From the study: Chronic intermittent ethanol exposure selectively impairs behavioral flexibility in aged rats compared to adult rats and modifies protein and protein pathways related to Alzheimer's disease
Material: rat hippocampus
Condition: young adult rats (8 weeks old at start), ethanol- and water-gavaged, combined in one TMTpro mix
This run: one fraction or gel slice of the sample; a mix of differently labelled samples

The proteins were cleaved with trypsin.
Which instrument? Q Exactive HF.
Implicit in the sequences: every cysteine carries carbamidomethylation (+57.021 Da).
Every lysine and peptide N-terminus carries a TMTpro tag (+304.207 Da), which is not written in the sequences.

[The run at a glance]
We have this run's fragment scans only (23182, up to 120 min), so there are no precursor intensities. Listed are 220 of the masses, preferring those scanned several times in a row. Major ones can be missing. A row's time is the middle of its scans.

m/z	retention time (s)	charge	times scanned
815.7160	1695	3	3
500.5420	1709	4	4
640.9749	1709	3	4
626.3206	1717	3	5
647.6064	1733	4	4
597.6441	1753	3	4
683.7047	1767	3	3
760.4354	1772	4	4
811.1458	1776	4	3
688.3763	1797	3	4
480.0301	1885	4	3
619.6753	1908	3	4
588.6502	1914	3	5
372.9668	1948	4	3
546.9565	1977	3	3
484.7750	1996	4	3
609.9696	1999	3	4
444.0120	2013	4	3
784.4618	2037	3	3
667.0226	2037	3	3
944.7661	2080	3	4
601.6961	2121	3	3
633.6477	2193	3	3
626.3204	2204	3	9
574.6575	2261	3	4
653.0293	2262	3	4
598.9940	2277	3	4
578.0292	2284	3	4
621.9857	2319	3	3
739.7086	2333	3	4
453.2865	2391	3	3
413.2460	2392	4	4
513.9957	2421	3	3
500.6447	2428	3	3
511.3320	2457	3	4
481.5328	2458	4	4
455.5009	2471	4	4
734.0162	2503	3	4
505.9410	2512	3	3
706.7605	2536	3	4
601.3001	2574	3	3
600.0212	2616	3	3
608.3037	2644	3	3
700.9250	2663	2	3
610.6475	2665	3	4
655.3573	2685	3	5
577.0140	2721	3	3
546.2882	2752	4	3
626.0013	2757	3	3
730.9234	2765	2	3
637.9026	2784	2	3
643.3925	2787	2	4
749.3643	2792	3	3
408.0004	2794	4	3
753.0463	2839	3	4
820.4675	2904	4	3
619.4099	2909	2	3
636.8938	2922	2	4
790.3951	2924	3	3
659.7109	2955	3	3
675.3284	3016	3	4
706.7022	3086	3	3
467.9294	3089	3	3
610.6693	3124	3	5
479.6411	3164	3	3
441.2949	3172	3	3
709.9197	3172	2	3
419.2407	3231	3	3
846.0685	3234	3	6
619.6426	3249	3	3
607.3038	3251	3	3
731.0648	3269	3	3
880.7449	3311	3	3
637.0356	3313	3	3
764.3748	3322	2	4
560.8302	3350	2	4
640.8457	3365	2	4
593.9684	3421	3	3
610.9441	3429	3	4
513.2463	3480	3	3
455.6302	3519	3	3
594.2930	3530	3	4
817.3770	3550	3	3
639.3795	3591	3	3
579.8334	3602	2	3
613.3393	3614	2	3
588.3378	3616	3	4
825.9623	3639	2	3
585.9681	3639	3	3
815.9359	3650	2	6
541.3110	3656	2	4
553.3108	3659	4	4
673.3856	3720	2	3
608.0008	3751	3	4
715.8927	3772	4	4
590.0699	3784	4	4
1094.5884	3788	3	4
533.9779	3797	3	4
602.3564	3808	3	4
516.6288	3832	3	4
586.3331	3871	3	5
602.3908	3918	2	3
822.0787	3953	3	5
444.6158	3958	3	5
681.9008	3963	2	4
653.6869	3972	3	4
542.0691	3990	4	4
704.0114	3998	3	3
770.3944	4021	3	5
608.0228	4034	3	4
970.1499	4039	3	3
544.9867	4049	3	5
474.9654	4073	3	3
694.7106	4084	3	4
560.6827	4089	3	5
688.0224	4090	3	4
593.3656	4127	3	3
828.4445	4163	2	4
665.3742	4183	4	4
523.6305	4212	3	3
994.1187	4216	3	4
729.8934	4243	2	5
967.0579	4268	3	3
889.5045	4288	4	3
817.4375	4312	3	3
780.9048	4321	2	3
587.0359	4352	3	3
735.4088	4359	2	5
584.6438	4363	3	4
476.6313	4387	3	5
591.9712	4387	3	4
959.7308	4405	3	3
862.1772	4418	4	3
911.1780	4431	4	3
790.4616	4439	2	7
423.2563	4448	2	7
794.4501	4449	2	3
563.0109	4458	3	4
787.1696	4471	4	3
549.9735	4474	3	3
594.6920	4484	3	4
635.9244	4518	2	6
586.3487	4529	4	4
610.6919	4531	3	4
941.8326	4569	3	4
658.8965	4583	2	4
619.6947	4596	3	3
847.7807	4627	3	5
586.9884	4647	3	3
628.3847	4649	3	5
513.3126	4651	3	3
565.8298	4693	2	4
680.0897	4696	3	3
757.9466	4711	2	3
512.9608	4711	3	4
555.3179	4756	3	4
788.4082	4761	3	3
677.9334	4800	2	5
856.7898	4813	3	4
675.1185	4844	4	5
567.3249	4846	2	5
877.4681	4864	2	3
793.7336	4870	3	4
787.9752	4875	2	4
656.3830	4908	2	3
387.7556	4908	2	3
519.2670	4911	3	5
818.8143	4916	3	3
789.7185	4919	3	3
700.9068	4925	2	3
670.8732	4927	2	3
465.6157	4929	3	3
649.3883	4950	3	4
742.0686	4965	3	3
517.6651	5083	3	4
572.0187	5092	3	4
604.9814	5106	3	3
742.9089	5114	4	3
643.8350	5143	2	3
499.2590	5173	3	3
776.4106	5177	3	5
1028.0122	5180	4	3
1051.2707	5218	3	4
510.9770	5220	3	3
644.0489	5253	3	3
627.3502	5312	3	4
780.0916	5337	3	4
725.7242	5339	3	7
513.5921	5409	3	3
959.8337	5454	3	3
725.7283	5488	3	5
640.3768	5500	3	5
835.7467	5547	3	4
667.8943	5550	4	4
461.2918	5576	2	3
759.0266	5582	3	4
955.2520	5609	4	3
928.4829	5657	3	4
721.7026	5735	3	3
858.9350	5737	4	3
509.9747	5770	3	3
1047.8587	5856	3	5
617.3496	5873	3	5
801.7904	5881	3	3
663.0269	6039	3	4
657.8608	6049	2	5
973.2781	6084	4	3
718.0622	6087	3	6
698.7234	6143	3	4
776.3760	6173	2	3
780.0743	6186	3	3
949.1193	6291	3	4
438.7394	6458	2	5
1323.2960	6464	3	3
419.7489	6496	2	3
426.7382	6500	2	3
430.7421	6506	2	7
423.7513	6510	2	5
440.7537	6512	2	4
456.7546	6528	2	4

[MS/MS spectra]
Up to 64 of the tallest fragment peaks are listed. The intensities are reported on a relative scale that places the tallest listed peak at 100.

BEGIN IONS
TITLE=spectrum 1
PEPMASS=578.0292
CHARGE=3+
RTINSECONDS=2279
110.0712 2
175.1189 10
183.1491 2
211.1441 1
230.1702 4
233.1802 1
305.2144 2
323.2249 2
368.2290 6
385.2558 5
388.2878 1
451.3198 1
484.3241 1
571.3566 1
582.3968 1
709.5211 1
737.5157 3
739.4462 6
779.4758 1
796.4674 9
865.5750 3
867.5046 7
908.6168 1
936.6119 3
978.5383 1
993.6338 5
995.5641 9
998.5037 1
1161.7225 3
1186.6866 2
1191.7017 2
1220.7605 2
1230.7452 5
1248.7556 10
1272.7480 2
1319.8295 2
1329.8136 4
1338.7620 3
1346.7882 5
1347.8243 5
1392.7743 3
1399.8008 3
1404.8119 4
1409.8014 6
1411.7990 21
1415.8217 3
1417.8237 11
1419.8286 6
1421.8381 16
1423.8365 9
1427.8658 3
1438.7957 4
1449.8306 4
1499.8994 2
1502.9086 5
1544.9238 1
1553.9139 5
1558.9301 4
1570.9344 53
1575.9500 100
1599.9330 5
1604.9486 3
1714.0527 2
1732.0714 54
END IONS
Peaks accounted for: [(175.1189, "y(1)"), (305.2144, "whole tag"), (368.2290, "y(3)-NH3"), (385.2558, "y(3)"), (484.3241, "y(4)"), (571.3566, "y(5)"), (709.5211, "a(1)"), (737.5157, "b(1)"), (739.4462, "y(7)"), (796.4674, "y(8)"), (865.5750, "b(2)"), (867.5046, "y(9)"), (908.6168, "a(3)"), (936.6119, "b(3)"), (978.5383, "y(10)-NH3"), (993.6338, "b(4)"), (995.5641, "y(10)"), (1161.7225, "b(6)"), (1220.7605, "a(7)"), (1230.7452, "b(7)-H2O"), (1248.7556, "b(7)"), (1319.8295, "a(8)"), (1329.8136, "b(8)-H2O"), (1347.8243, "b(8)"), (1732.0714, "parent")]
First choice: KQAGPASVPLR
Reliability: very strong, 99%
From: Protein disulfide-isomerase A3 (Pdia3, P11598)

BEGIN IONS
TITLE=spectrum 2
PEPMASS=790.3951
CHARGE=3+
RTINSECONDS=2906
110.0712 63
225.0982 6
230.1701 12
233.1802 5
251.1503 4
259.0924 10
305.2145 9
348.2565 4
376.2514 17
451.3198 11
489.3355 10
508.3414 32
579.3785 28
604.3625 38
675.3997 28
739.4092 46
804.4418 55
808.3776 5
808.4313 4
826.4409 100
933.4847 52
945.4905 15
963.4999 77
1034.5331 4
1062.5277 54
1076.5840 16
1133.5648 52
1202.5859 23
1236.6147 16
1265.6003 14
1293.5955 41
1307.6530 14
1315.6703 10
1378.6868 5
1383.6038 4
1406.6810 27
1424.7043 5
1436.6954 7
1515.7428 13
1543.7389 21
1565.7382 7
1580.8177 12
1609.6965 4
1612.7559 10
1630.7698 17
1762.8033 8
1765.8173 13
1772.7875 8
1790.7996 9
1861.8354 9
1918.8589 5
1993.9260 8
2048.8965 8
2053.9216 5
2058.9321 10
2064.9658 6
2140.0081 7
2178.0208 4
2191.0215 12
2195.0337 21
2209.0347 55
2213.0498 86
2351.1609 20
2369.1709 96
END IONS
Peaks accounted for: [(110.0712, "imm. H"), (225.0982, "internal-HS"), (251.1503, "internal-LH"), (259.0924, "internal-EE"), (305.2145, "whole tag"), (348.2565, "a(1)"), (376.2514, "b(1)"), (451.3198, "y(1)"), (489.3355, "b(2)"), (508.3414, "y(2)"), (579.3785, "y(3)"), (604.3625, "b(3)"), (675.3997, "b(4)"), (739.4092, "y(4)"), (804.4418, "b(5)"), (808.4313, "y(5)-H2O"), (826.4409, "y(5)"), (933.4847, "b(6)"), (945.4905, "y(6)-H2O"), (963.4999, "y(6)"), (1034.5331, "a(7)"), (1062.5277, "b(7)"), (1076.5840, "y(7)"), (1133.5648, "b(8)"), (1236.6147, "y(8)"), (1265.6003, "a(9)"), (1293.5955, "b(9)"), (1307.6530, "y(9)"), (1378.6868, "a(10)"), (1406.6810, "b(10)"), (1436.6954, "y(10)"), (1515.7428, "a(11)"), (1543.7389, "b(11)"), (1565.7382, "y(11)"), (1612.7559, "b(12)-H2O"), (1630.7698, "b(12)"), (1762.8033, "a(13)"), (1765.8173, "y(13)"), (1772.7875, "b(13)-H2O"), (1790.7996, "b(13)"), (1861.8354, "b(14)"), (1918.8589, "b(15)"), (1993.9260, "y(15)"), (2369.1709, "parent")]
First choice: ALDAEEEACLHSCAGK
Reliability: very strong, 99%
From: Mitochondrial import inner membrane translocase subunit Tim10 B (Timm10b, Q9R1B1)

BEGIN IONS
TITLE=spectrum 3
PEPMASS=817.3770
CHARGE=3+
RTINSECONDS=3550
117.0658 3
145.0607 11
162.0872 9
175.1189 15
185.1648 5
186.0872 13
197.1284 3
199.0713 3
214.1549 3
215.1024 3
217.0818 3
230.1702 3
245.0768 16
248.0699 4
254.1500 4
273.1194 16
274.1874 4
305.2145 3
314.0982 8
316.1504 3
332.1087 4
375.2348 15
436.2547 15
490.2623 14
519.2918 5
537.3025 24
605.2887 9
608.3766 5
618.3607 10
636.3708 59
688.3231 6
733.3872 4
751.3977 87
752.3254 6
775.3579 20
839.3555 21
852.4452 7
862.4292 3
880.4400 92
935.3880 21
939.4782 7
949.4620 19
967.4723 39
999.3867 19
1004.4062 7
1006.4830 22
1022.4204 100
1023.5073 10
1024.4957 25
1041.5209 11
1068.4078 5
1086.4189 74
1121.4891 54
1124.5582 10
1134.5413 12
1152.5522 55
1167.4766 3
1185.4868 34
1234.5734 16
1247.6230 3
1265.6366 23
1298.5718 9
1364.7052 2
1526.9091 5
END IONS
Peaks accounted for: [(117.0658, "internal-SG-CO"), (145.0607, "internal-SG"), (175.1189, "y(1)"), (186.0872, "internal-GQ"), (199.0713, "internal-ES-H2O"), (215.1024, "internal-VD"), (217.0818, "internal-ES"), (245.0768, "internal-DE"), (248.0699, "internal-SC"), (273.1194, "internal-SGQ"), (274.1874, "y(2)"), (305.2145, "whole tag"), (314.0982, "internal-DES-H2O"), (316.1504, "internal-TVD"), (332.1087, "internal-DES"), (375.2348, "y(3)"), (436.2547, "b(1)"), (490.2623, "y(4)"), (519.2918, "b(2)-H2O"), (537.3025, "b(2)"), (605.2887, "y(5)"), (608.3766, "a(3)"), (618.3607, "b(3)-H2O"), (636.3708, "b(3)"), (688.3231, "y(6)-CH4SO"), (733.3872, "b(4)-H2O"), (751.3977, "b(4)"), (752.3254, "y(6)"), (775.3579, "y(7)-CH4SO"), (839.3555, "y(7)"), (852.4452, "a(5)"), (862.4292, "b(5)-H2O"), (880.4400, "b(5)"), (935.3880, "y(8)-CH4SO"), (939.4782, "a(6)"), (949.4620, "b(6)-H2O"), (967.4723, "b(6)"), (999.3867, "y(8)"), (1006.4830, "b(7)-H2O"), (1022.4204, "y(9)-CH4SO"), (1024.4957, "b(7)"), (1068.4078, "y(9)-H2O"), (1086.4189, "y(9)"), (1121.4891, "y(10)-CH4SO"), (1124.5582, "a(8)"), (1134.5413, "b(8)-H2O"), (1152.5522, "b(8)"), (1167.4766, "y(10)-H2O"), (1185.4868, "y(10)"), (1234.5734, "y(11)-CH4SO"), (1247.6230, "b(9)-H2O"), (1265.6366, "b(9)"), (1298.5718, "y(11)"), (1364.7052, "b(10)")]
First choice: MTVDESGQLVSCSM[Oxidation]DDTVR
Reliability: very strong, 99%
From: WD repeat-containing protein 1 (Wdr1, Q5RKI0)

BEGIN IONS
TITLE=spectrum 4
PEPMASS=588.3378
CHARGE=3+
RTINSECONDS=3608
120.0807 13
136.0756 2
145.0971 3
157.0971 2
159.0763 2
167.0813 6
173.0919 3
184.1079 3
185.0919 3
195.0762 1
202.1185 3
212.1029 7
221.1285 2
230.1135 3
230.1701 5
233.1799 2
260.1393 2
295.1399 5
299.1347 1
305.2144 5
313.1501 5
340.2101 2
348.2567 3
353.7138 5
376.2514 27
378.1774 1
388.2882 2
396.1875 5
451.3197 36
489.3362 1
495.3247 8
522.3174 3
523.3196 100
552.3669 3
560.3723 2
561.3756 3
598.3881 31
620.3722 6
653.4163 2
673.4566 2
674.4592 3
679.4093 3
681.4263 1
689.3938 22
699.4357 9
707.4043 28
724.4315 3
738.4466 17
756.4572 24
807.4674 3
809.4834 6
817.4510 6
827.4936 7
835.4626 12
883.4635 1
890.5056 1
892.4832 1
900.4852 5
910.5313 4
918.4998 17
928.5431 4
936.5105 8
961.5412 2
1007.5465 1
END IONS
Peaks accounted for: [(120.0807, "imm. F"), (145.0971, "internal-TA-CO"), (157.0971, "internal-PS-CO"), (159.0763, "internal-GT"), (167.0813, "internal-PS-H2O"), (173.0919, "internal-TA"), (185.0919, "internal-PS"), (202.1185, "internal-QT-CO"), (212.1029, "internal-QT-H2O"), (230.1135, "internal-QT"), (295.1399, "internal-PSQ-H2O"), (305.2144, "whole tag"), (313.1501, "internal-PSQ"), (348.2567, "a(1)"), (376.2514, "b(1)"), (451.3197, "y(1)"), (495.3247, "a(2)"), (523.3196, "b(2)"), (598.3881, "y(2)"), (620.3722, "b(3)"), (679.4093, "a(4)"), (681.4263, "y(3)-H2O"), (689.3938, "b(4)-H2O"), (699.4357, "y(3)"), (707.4043, "b(4)"), (738.4466, "y(4)-H2O"), (756.4572, "y(4)"), (807.4674, "a(5)"), (809.4834, "y(5)-H2O"), (817.4510, "b(5)-H2O"), (827.4936, "y(5)"), (835.4626, "b(5)"), (910.5313, "y(6)-H2O"), (918.4998, "b(6)-H2O"), (928.5431, "y(6)"), (936.5105, "b(6)"), (1007.5465, "b(7)")]
First choice: AFPSQTAGTFK
Reliability: very strong, 99%
From: BAR/IMD domain-containing adapter protein 2 (Baiap2, Q6GMN2)

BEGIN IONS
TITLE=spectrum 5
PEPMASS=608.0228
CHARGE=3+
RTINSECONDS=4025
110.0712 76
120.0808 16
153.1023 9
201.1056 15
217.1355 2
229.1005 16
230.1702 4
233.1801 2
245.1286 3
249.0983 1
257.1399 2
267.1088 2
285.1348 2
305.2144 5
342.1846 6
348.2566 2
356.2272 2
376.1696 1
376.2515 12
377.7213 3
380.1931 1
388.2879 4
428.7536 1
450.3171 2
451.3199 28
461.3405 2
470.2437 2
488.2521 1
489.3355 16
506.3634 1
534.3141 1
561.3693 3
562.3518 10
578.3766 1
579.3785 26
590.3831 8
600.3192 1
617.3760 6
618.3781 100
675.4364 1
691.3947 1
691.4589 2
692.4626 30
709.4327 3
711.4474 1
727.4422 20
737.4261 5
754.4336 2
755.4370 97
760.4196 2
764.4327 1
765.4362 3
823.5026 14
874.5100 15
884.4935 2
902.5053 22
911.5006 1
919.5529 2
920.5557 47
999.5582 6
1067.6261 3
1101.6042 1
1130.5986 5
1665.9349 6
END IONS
Peaks accounted for: [(110.0712, "imm. H"), (120.0808, "imm. F"), (201.1056, "internal-PM-CO"), (217.1355, "internal-FP-CO"), (229.1005, "internal-PM"), (245.1286, "internal-FP"), (249.0983, "internal-EH-H2O"), (257.1399, "internal-HF-CO"), (267.1088, "internal-EH"), (285.1348, "internal-HF"), (305.2144, "whole tag"), (342.1846, "internal-PML"), (348.2566, "a(1)"), (376.1696, "internal-FPM"), (376.2515, "b(1)"), (380.1931, "internal-LEH"), (451.3199, "y(1)"), (461.3405, "a(2)"), (470.2437, "internal-PMLQ"), (489.3355, "b(2)"), (534.3141, "y(6)++"), (561.3693, "y(2)-H2O"), (562.3518, "y(2)-NH3"), (579.3785, "y(2)"), (590.3831, "a(3)"), (618.3781, "b(3)"), (675.4364, "y(3)-NH3"), (692.4626, "y(3)"), (727.4422, "a(4)"), (737.4261, "b(4)-H2O"), (755.4370, "b(4)"), (823.5026, "y(4)"), (874.5100, "a(5)"), (884.4935, "b(5)-H2O"), (902.5053, "b(5)"), (920.5557, "y(5)"), (999.5582, "b(6)"), (1067.6261, "y(6)"), (1130.5986, "b(7)")]
First choice: ALEHFPMLQK
Reliability: very strong, 99%
From: Glycerol-3-phosphate dehydrogenase, mitochondrial (Gpd2, P35571)

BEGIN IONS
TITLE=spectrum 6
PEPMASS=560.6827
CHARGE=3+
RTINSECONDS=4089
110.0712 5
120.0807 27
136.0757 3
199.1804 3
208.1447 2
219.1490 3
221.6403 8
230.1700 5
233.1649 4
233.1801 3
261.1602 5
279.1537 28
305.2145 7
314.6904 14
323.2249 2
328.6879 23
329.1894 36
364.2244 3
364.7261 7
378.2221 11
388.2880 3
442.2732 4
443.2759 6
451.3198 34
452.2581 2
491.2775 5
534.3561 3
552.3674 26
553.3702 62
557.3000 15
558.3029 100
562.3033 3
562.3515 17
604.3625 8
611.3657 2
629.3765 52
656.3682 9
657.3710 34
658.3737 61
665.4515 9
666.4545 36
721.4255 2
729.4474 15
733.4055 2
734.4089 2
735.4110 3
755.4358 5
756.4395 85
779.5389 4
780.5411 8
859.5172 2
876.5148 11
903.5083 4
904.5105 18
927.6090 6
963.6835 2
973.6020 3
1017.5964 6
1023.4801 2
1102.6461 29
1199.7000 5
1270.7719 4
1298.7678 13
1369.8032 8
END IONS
Peaks accounted for: [(110.0712, "imm. H"), (120.0807, "imm. F"), (221.6403, "b(1)++"), (279.1537, "b(2)++"), (305.2145, "whole tag"), (328.6879, "b(3)++"), (378.2221, "b(4)++"), (442.2732, "b(1)"), (451.3198, "y(1)"), (534.3561, "y(2)-H2O"), (552.3674, "y(2)"), (553.3702, "y(7)-H2O++"), (557.3000, "b(2)"), (656.3682, "b(3)"), (665.4515, "y(3)"), (755.4358, "b(4)")]
First choice: HDVVFLITK
Reliability: very strong, 99%
From: Clathrin heavy chain 1 (Cltc, P11442)

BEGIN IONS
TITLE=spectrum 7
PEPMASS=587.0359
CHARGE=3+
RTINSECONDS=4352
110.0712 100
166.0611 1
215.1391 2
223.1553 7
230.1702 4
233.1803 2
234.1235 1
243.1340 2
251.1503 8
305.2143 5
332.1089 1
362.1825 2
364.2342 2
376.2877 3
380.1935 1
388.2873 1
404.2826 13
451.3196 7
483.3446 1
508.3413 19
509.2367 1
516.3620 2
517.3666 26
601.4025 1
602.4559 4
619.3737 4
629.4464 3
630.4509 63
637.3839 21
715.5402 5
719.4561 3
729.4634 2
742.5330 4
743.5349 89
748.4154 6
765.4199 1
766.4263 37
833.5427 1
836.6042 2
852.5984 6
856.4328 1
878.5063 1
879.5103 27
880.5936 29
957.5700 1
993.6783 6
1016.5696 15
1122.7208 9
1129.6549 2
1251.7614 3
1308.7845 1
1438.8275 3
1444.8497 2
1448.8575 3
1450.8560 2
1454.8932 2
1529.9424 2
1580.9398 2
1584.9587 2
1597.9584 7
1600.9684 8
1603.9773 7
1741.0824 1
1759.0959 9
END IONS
Peaks accounted for: [(110.0712, "imm. H"), (215.1391, "internal-LE-CO"), (223.1553, "internal-LH-CO"), (243.1340, "internal-LE"), (251.1503, "internal-LH"), (305.2143, "whole tag"), (362.1825, "internal-HLE-H2O"), (364.2342, "internal-LLH"), (376.2877, "a(1)"), (380.1935, "internal-HLE"), (404.2826, "b(1)"), (451.3196, "y(1)"), (508.3413, "y(2)"), (509.2367, "internal-HLEE"), (517.3666, "b(2)"), (602.4559, "a(3)"), (619.3737, "y(3)-H2O"), (630.4509, "b(3)"), (637.3839, "y(3)"), (715.5402, "a(4)"), (743.5349, "b(4)"), (748.4154, "y(4)-H2O"), (766.4263, "y(4)"), (852.5984, "a(5)"), (879.5103, "y(5)"), (880.5936, "b(5)"), (993.6783, "b(6)"), (1016.5696, "y(6)"), (1122.7208, "b(7)"), (1129.6549, "y(7)"), (1251.7614, "b(8)"), (1308.7845, "b(9)"), (1759.0959, "parent")]
First choice: VLLLHLEEGK
Reliability: very strong, 99%
From: Unconventional myosin-Va (Myo5a, Q9QYF3)

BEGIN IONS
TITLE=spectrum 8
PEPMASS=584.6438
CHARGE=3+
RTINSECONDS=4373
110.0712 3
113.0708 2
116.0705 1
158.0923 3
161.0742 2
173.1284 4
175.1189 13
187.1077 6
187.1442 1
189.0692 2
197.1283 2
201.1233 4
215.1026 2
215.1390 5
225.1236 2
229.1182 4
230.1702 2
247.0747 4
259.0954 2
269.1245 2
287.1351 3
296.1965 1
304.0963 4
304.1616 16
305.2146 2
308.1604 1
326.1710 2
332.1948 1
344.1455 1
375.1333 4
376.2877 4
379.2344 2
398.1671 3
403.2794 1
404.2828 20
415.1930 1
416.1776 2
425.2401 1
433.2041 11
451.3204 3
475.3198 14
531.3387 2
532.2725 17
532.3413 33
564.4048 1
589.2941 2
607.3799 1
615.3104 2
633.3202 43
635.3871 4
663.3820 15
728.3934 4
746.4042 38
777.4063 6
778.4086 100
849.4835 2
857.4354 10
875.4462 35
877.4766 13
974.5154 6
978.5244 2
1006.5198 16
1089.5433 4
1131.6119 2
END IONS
Peaks accounted for: [(158.0923, "y(1)-NH3"), (161.0742, "internal-GM-CO"), (173.1284, "internal-TV-CO"), (175.1189, "y(1)"), (187.1077, "internal-DV-CO"), (187.1442, "internal-LT-CO"), (189.0692, "internal-GM"), (197.1283, "internal-LT-H2O"), (201.1233, "internal-TV"), (215.1026, "internal-DV"), (215.1390, "internal-LT"), (229.1182, "internal-VE"), (247.0747, "internal-MD"), (287.1351, "y(2)-NH3"), (304.0963, "internal-GMD"), (304.1616, "y(2)"), (305.2146, "whole tag"), (308.1604, "y(5)-H2O++"), (344.1455, "internal-DVE"), (375.1333, "internal-AGMD"), (376.2877, "a(1)"), (404.2828, "b(1)"), (415.1930, "y(3)-H2O"), (416.1776, "y(3)-NH3"), (433.2041, "y(3)"), (475.3198, "b(2)"), (532.2725, "y(4)"), (532.3413, "b(3)"), (615.3104, "y(5)-H2O"), (633.3202, "y(5)"), (635.3871, "a(4)"), (663.3820, "b(4)"), (728.3934, "y(6)-H2O"), (746.4042, "y(6)"), (778.4086, "b(5)"), (849.4835, "a(6)"), (857.4354, "y(7)-H2O"), (875.4462, "y(7)"), (877.4766, "b(6)"), (974.5154, "y(8)"), (978.5244, "a(7)"), (1006.5198, "b(7)"), (1089.5433, "y(9)")]
First choice: VAGMDVELTVEER
Reliability: very strong, 99%
From: 14-3-3 protein epsilon (Ywhae, P62260)

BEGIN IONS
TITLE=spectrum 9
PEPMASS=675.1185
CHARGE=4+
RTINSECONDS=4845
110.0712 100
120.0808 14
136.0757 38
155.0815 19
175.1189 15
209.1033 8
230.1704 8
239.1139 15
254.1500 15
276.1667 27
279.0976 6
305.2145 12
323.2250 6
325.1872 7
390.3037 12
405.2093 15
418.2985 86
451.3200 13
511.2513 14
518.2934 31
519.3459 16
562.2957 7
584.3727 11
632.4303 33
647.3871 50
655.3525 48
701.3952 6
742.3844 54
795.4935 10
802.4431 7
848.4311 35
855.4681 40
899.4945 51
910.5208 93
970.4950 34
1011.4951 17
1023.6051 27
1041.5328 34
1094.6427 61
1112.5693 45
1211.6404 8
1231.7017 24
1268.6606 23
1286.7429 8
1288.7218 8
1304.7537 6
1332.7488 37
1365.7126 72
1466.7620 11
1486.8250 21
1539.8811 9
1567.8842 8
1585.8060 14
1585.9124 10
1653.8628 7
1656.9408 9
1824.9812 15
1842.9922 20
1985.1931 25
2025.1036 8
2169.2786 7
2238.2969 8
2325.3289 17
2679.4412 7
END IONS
Peaks accounted for: [(110.0712, "imm. H"), (136.0757, "imm. Y"), (155.0815, "internal-PG"), (175.1189, "y(1)"), (209.1033, "internal-AH"), (239.1139, "internal-HT"), (254.1500, "internal-PGV"), (276.1667, "y(2)"), (279.0976, "internal-YD"), (305.2145, "whole tag"), (325.1872, "internal-PGVA"), (390.3037, "a(1)"), (405.2093, "y(3)"), (418.2985, "b(1)"), (511.2513, "internal-PGVAAD"), (518.2934, "y(4)"), (519.3459, "b(2)"), (632.4303, "b(3)"), (655.3525, "y(5)"), (742.3844, "y(6)"), (795.4935, "b(4)"), (855.4681, "y(7)"), (910.5208, "b(5)"), (970.4950, "y(8)"), (1023.6051, "b(6)"), (1041.5328, "y(9)"), (1094.6427, "b(7)"), (1112.5693, "y(10)"), (1211.6404, "y(11)"), (1231.7017, "b(8)"), (1268.6606, "y(12)"), (1304.7537, "a(9)"), (1332.7488, "b(9)"), (1365.7126, "y(13)"), (1466.7620, "y(14)"), (1486.8250, "b(11)"), (1567.8842, "b(12)-H2O"), (1585.8060, "y(15)-H2O"), (1656.9408, "b(13)"), (1824.9812, "b(15)-H2O"), (1842.9922, "b(15)"), (2025.1036, "b(17)-H2O")]
First choice: LTLYDIAHTPGVAADLSHIETR
Reliability: very strong, 99%
From: Malate dehydrogenase, mitochondrial (Mdh2, P04636)

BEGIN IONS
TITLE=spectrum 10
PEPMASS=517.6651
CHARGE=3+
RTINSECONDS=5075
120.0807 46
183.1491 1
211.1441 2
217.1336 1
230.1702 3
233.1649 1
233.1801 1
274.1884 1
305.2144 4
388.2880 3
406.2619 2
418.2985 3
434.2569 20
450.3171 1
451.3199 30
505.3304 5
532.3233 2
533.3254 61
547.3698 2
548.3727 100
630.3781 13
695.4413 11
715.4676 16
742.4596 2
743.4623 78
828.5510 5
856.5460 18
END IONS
Peaks accounted for: [(120.0807, "imm. F"), (183.1491, "internal-PL-CO"), (211.1441, "internal-PL"), (305.2144, "whole tag"), (406.2619, "a(1)"), (434.2569, "b(1)"), (451.3199, "y(1)"), (505.3304, "a(2)"), (533.3254, "b(2)"), (548.3727, "y(2)"), (630.3781, "b(3)"), (695.4413, "y(3)"), (715.4676, "a(4)"), (743.4623, "b(4)"), (828.5510, "a(5)"), (856.5460, "b(5)")]
First choice: EVPLIFPK
Reliability: very strong, 99%
From: Acyl-CoA thioesterase 9 (Acot9, Q5U2X8)

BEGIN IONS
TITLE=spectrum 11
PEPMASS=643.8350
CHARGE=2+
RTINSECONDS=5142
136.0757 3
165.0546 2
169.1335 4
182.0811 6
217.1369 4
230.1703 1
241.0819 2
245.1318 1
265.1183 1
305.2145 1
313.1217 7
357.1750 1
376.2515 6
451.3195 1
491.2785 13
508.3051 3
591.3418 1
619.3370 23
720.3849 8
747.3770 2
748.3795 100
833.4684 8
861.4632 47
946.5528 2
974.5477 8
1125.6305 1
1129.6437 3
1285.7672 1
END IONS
Peaks accounted for: [(136.0757, "imm. Y"), (182.0811, "y(1)"), (217.1369, "internal-LM-CO"), (245.1318, "internal-LM"), (305.2145, "whole tag"), (313.1217, "y(2)"), (376.2515, "b(1)"), (491.2785, "b(2)"), (591.3418, "a(3)"), (619.3370, "b(3)"), (720.3849, "a(4)"), (748.3795, "b(4)"), (833.4684, "a(5)"), (861.4632, "b(5)"), (946.5528, "a(6)"), (974.5477, "b(6)")]
First choice: ADQELLMY
Reliability: very strong, 99%
From: Guanine nucleotide-binding protein G(I)/G(S)/G(T) subunit beta-2 (Gnb2, P54313)

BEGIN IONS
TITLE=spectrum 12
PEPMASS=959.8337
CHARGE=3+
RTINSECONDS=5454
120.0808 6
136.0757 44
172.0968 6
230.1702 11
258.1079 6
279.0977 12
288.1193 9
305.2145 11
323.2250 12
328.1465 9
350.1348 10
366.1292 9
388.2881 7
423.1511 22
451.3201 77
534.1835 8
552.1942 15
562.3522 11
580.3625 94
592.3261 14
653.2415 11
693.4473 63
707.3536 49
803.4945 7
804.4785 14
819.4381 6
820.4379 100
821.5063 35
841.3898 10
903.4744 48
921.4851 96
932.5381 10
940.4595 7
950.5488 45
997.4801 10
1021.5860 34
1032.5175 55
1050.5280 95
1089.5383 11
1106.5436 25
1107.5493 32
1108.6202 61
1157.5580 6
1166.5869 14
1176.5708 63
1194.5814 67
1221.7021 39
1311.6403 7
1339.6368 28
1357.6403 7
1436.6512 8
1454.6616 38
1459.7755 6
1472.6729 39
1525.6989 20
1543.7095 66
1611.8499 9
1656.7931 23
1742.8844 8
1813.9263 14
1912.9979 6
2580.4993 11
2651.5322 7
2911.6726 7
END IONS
Peaks accounted for: [(136.0757, "imm. Y"), (258.1079, "internal-EQ"), (279.0977, "internal-YD"), (288.1193, "internal-TEG"), (305.2145, "whole tag"), (350.1348, "internal-YDA"), (366.1292, "internal-SYD"), (423.1511, "internal-GSYD"), (451.3201, "y(1)"), (562.3522, "y(2)-H2O"), (580.3625, "y(2)"), (592.3261, "b(3)"), (693.4473, "y(3)"), (707.3536, "b(4)"), (803.4945, "y(4)-H2O"), (804.4785, "y(4)-NH3"), (820.4379, "b(5)"), (821.5063, "y(4)"), (903.4744, "b(6)-H2O"), (921.4851, "b(6)"), (932.5381, "y(5)-H2O"), (950.5488, "y(5)"), (1021.5860, "y(6)"), (1032.5175, "b(7)-H2O"), (1050.5280, "b(7)"), (1089.5383, "b(8)-H2O"), (1107.5493, "b(8)"), (1108.6202, "y(7)"), (1166.5869, "a(9)"), (1176.5708, "b(9)-H2O"), (1194.5814, "b(9)"), (1221.7021, "y(8)"), (1339.6368, "b(10)-H2O"), (1357.6403, "b(10)"), (1454.6616, "b(11)-H2O"), (1472.6729, "b(11)"), (1525.6989, "b(12)-H2O"), (1543.7095, "b(12)"), (1656.7931, "b(13)")]
First choice: SAEDLTEGSYDAILSAEQLEK
Reliability: very strong, 99%
From: Armadillo repeat-containing protein 10 (Armc10, B1WBW4)

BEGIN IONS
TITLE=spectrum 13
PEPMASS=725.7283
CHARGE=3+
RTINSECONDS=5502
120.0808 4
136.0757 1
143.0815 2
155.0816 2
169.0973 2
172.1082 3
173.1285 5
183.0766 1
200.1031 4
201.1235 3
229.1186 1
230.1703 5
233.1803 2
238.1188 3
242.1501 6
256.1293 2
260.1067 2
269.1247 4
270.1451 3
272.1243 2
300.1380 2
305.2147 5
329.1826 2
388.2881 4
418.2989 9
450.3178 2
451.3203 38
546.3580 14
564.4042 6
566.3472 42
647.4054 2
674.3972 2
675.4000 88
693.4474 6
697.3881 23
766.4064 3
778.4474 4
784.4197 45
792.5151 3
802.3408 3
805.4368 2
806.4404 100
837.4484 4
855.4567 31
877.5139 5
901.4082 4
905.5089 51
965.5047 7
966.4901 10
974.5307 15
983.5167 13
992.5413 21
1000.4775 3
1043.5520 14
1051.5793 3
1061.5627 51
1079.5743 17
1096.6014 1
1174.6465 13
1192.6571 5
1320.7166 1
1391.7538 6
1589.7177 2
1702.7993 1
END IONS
Peaks accounted for: [(172.1082, "internal-QA-CO"), (173.1285, "internal-SI-CO"), (200.1031, "internal-QA"), (201.1235, "internal-SI"), (242.1501, "internal-IQ"), (305.2147, "whole tag"), (329.1826, "internal-SIQ"), (418.2989, "b(1)"), (451.3203, "y(1)"), (546.3580, "b(2)"), (566.3472, "y(2)"), (647.4054, "a(3)"), (675.4000, "b(3)"), (697.3881, "y(3)"), (766.4064, "y(4)-H2O"), (778.4474, "a(4)"), (784.4197, "y(4)"), (806.4404, "b(4)"), (837.4484, "y(5)-H2O"), (855.4567, "y(5)"), (877.5139, "a(5)"), (905.5089, "b(5)"), (965.5047, "y(6)-H2O"), (966.4901, "y(6)-NH3"), (974.5307, "b(6)-H2O"), (983.5167, "y(6)"), (992.5413, "b(6)"), (1051.5793, "a(7)"), (1061.5627, "b(7)-H2O"), (1079.5743, "b(7)"), (1096.6014, "y(7)"), (1174.6465, "b(8)-H2O"), (1192.6571, "b(8)"), (1320.7166, "b(9)"), (1391.7538, "b(10)")]
First choice: LQEMVSSIQASMDK
Reliability: very strong, 99%
From: Deubiquitinating protein VCPIP1 (Vcpip1, Q8CF97)

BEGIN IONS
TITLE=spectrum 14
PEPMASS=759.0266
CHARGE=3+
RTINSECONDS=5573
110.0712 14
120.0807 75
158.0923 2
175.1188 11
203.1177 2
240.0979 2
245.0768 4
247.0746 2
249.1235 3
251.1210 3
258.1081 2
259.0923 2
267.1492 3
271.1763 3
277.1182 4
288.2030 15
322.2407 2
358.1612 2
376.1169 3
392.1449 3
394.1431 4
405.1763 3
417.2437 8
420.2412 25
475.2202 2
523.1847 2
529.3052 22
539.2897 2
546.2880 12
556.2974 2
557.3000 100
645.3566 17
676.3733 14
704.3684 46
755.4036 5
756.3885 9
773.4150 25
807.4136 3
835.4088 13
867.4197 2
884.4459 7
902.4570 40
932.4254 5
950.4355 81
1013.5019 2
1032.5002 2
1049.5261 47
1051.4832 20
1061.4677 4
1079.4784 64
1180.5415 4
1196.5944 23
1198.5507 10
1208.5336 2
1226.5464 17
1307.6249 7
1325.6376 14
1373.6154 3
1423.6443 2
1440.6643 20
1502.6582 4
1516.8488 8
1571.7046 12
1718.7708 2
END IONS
Peaks accounted for: [(110.0712, "imm. H"), (120.0807, "imm. F"), (158.0923, "y(1)-NH3"), (175.1188, "y(1)"), (240.0979, "internal-EQ-H2O"), (245.0768, "internal-DE"), (247.0746, "internal-MD"), (249.1235, "internal-EF-CO"), (258.1081, "internal-EQ"), (259.0923, "internal-EE"), (271.1763, "y(2)-NH3"), (277.1182, "internal-EF"), (288.2030, "y(2)"), (358.1612, "internal-VEE"), (376.1169, "internal-MDE"), (392.1449, "internal-DEF"), (394.1431, "internal-FMD"), (405.1763, "internal-FEQ"), (417.2437, "y(3)"), (420.2412, "b(1)"), (523.1847, "internal-FMDE"), (529.3052, "a(2)"), (539.2897, "b(2)-H2O"), (546.2880, "y(4)"), (557.3000, "b(2)"), (645.3566, "y(5)"), (676.3733, "a(3)"), (704.3684, "b(3)"), (755.4036, "y(6)-H2O"), (756.3885, "y(6)-NH3"), (773.4150, "y(6)"), (807.4136, "a(4)"), (835.4088, "b(4)"), (884.4459, "y(7)-H2O"), (902.4570, "y(7)"), (932.4254, "b(5)-H2O"), (950.4355, "b(5)"), (1032.5002, "y(8)-NH3"), (1049.5261, "y(8)"), (1051.4832, "a(6)"), (1061.4677, "b(6)-H2O"), (1079.4784, "b(6)"), (1196.5944, "y(9)"), (1198.5507, "a(7)"), (1208.5336, "b(7)-H2O"), (1226.5464, "b(7)"), (1307.6249, "y(10)-H2O"), (1325.6376, "y(10)"), (1373.6154, "b(8)"), (1423.6443, "y(11)-NH3"), (1440.6643, "y(11)"), (1502.6582, "b(9)"), (1571.7046, "y(12)"), (1718.7708, "y(13)")]
First choice: DHFMDEFFEQVEEIR
Reliability: very strong, 99%
From: Syntaxin-1B (Stx1b, P61265)

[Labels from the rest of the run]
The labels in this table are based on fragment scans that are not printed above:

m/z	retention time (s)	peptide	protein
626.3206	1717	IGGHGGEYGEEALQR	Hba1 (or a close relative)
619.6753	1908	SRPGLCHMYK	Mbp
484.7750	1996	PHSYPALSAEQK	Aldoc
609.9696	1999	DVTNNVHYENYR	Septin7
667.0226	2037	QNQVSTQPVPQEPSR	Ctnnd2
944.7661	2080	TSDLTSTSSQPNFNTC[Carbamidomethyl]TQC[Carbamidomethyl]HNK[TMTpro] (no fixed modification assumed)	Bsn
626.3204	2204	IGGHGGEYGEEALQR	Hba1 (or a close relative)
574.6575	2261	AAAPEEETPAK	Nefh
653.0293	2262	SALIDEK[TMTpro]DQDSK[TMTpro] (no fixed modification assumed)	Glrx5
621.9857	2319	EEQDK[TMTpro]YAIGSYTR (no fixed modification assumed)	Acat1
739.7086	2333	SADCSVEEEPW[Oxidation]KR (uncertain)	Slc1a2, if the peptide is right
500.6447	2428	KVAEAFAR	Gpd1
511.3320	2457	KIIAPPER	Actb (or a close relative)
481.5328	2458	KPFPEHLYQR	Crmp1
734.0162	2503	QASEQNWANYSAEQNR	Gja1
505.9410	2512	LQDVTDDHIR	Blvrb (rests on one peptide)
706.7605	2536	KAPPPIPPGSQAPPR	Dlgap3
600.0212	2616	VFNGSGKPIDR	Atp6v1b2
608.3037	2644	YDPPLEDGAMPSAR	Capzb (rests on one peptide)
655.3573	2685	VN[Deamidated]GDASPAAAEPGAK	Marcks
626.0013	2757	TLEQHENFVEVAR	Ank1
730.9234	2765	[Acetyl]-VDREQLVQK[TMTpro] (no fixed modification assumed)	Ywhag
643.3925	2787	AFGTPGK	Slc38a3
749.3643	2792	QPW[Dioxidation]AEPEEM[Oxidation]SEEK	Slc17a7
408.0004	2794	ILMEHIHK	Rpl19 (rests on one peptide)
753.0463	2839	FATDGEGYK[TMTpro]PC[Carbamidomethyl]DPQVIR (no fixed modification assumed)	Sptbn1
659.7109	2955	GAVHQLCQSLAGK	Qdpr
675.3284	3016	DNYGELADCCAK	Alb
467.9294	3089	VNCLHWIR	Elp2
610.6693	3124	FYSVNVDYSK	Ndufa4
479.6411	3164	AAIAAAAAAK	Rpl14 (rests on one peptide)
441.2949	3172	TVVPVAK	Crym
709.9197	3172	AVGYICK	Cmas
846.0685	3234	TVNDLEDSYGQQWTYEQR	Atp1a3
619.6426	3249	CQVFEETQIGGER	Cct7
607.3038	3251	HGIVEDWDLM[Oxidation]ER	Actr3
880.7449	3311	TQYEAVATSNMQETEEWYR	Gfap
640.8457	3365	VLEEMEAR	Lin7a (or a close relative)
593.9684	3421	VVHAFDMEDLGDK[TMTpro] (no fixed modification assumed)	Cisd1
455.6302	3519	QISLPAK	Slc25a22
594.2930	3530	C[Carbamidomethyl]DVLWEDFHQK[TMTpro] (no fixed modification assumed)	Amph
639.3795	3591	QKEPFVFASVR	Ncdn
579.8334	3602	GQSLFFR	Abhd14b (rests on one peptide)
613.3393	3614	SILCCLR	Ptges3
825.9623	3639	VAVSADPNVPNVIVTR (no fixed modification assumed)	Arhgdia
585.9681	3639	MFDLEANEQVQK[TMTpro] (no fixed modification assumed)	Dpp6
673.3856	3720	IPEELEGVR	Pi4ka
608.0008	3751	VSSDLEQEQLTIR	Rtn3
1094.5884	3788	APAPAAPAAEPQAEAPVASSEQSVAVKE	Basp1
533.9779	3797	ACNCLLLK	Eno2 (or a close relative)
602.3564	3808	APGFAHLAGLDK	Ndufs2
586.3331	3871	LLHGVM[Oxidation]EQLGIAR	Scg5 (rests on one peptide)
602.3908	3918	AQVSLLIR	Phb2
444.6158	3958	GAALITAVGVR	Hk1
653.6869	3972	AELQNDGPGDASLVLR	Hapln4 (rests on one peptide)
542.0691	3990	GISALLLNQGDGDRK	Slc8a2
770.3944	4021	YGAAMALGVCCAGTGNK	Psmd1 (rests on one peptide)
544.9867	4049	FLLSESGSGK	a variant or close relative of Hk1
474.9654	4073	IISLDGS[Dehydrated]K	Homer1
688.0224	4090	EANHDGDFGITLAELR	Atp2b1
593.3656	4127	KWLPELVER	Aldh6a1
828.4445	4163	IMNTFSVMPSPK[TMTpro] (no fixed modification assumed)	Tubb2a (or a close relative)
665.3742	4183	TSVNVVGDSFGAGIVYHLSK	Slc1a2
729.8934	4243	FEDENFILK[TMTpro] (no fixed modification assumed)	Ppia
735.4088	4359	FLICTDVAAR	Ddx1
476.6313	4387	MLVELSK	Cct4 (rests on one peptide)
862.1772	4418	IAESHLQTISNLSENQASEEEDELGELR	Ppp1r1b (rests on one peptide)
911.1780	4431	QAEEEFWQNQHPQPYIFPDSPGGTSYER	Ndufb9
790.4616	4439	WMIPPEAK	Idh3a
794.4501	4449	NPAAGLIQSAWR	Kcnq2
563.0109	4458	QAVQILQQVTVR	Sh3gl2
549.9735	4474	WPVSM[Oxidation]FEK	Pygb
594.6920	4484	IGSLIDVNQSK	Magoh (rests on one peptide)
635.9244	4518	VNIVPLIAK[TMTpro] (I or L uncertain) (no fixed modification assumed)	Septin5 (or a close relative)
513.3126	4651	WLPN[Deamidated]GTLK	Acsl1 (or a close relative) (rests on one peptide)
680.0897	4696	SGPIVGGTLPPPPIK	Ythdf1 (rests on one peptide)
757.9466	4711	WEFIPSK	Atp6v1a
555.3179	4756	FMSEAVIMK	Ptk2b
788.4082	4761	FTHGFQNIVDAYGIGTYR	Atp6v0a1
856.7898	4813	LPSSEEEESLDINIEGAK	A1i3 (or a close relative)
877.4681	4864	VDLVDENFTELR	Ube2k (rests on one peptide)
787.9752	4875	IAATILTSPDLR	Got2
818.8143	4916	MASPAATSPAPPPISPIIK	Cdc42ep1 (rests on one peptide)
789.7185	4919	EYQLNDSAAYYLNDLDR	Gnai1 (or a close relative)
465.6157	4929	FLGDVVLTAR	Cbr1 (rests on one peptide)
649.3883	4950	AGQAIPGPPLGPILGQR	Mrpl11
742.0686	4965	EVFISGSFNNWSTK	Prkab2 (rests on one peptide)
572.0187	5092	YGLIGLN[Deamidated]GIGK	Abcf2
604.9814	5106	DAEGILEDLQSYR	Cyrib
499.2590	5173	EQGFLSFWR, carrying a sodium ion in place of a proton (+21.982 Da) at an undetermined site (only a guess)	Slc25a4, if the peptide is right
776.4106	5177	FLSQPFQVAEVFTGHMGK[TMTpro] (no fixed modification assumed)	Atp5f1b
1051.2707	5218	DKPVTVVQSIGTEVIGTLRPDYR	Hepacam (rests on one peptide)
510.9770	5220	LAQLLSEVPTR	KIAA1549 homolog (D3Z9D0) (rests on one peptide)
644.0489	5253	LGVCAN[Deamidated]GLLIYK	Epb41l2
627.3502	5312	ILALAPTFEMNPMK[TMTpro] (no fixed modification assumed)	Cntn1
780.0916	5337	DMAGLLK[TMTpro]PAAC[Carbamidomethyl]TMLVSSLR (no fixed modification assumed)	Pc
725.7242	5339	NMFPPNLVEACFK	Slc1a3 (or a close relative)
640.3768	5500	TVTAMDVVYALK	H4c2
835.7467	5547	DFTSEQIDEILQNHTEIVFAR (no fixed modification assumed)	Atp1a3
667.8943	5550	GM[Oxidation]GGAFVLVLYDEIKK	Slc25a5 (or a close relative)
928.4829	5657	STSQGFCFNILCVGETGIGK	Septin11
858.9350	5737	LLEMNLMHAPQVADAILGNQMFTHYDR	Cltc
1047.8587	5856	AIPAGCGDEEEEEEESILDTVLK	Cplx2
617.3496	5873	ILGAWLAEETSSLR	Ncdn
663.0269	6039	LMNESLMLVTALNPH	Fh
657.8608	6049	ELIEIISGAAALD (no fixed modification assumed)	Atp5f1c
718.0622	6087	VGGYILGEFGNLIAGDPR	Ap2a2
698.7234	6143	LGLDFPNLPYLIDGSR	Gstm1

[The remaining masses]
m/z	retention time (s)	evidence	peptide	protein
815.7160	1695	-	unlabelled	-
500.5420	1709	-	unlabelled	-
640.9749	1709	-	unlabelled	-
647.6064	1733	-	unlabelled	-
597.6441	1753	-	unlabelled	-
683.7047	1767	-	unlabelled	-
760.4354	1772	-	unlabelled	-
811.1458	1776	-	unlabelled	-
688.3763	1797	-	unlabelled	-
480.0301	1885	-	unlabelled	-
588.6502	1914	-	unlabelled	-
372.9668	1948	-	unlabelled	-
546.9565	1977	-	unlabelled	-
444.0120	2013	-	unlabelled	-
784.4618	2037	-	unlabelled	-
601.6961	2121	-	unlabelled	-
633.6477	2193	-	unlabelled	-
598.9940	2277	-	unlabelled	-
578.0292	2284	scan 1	KQAGPASVPLR	Pdia3
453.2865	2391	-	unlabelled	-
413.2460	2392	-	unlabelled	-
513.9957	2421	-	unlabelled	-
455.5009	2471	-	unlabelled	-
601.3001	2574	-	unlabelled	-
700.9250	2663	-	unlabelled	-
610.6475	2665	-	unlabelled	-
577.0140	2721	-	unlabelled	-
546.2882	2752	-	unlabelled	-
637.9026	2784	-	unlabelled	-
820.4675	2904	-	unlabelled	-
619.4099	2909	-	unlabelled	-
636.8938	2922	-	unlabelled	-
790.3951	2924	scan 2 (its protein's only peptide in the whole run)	ALDAEEEACLHSCAGK	Timm10b (rests on one peptide)
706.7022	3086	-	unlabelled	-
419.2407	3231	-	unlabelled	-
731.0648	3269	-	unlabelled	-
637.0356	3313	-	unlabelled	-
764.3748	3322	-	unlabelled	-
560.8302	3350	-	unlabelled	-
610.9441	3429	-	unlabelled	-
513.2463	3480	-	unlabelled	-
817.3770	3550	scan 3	MTVDESGQLVSCSM[Oxidation]DDTVR	Wdr1
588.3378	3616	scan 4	AFPSQTAGTFK	Baiap2
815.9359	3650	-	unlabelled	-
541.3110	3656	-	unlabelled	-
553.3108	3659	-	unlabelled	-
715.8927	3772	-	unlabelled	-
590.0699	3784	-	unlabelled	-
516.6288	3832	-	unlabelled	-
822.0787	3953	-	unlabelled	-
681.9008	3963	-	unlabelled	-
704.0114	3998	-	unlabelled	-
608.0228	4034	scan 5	ALEHFPMLQK	Gpd2
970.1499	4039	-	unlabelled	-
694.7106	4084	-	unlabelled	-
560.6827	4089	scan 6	HDVVFLITK	Cltc
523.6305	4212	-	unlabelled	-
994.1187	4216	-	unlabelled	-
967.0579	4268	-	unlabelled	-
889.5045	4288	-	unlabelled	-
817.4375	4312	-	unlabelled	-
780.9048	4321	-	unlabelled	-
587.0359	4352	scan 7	VLLLHLEEGK	Myo5a
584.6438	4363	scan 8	VAGMDVELTVEER	Ywhae
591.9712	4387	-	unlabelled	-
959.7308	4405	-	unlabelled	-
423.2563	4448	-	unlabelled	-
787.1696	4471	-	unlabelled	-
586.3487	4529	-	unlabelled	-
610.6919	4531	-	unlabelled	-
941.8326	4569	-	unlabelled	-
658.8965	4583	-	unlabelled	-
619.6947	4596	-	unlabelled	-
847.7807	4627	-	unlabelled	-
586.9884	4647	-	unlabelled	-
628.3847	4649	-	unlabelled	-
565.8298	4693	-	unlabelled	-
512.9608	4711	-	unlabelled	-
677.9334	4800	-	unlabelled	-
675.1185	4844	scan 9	LTLYDIAHTPGVAADLSHIETR	Mdh2
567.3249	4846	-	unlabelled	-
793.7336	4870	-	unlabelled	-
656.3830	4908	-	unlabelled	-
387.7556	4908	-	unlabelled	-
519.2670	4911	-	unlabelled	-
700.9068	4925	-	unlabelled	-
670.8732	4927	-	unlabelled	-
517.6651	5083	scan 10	EVPLIFPK	Acot9
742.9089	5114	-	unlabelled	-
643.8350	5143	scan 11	ADQELLMY	Gnb2
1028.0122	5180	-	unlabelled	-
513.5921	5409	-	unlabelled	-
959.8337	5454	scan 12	SAEDLTEGSYDAILSAEQLEK	Armc10
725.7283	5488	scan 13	LQEMVSSIQASMDK	Vcpip1
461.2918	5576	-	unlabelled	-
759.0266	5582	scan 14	DHFMDEFFEQVEEIR	Stx1b
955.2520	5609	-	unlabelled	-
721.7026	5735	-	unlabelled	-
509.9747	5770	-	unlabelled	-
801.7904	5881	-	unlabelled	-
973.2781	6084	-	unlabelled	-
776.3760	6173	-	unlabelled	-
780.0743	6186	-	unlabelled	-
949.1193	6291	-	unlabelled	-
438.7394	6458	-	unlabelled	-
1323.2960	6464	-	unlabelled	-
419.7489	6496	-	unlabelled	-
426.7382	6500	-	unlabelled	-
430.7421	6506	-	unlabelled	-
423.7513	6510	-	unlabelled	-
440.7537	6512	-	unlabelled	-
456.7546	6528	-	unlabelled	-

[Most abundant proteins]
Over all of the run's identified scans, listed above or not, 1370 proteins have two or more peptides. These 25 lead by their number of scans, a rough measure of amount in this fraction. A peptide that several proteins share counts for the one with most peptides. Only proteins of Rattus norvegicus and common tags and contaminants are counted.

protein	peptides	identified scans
Tubulin beta-5 chain (Tubb5, P69897)	24	81
Tubulin alpha-1A chain (Tuba1a, P68370) (or a close relative)	23	76
Spectrin alpha chain, non-erythrocytic 1 (Sptan1, P16086)	39	69
Sodium/potassium-transporting ATPase subunit alpha-3 (Atp1a3, P06687)	19	50
V-type proton ATPase catalytic subunit A (Atp6v1a, A0A1W2Q641)	11	50
Clathrin heavy chain 1 (Cltc, P11442)	22	43
Microtubule-associated protein 1A (Map1a, P34926)	23	35
Cytoplasmic dynein 1 heavy chain 1 (Dync1h1, P38650)	21	32
Dynamin-1 (Dnm1, P21575)	17	32
Gamma-enolase (Eno2, P07323)	14	32
Heat shock protein HSP 90-alpha (Hsp90aa1, P82995)	15	31
Spectrin beta chain (Sptbn1, A6JQC5)	22	30
Non-selective voltage-gated ion channel VDAC1 (Vdac1, Q9Z2L0)	8	30
NADH-ubiquinone oxidoreductase 75 kDa subunit, mitochondrial (Ndufs1, Q66HF1)	8	29
Microtubule-associated protein 2 (Map2, P15146)	21	28
Microtubule-associated protein 1B (Map1b, P15205)	19	28
Actin, cytoplasmic 1 (Actb, P60711)	16	28
Dihydropyrimidinase-related protein 2 (Dpysl2, P47942)	10	28
Excitatory amino acid transporter 1 (Slc1a3, P24942)	5	27
Hexokinase-1 (Hk1, P05708)	11	26
Dmx-like 2 (Dmxl2, F1M3W5)	13	25
Hemoglobin subunit alpha-1/2 (Hba1, P01946)	7	24
Tubulin alpha-1B chain (Tuba1b, Q6P9V9) (or a close relative)	2	24
Ankyrin 2 (Ank2, A0A0G2KAS9)	16	23
Glyceraldehyde-3-phosphate dehydrogenase (Gapdh, P04797)	11	23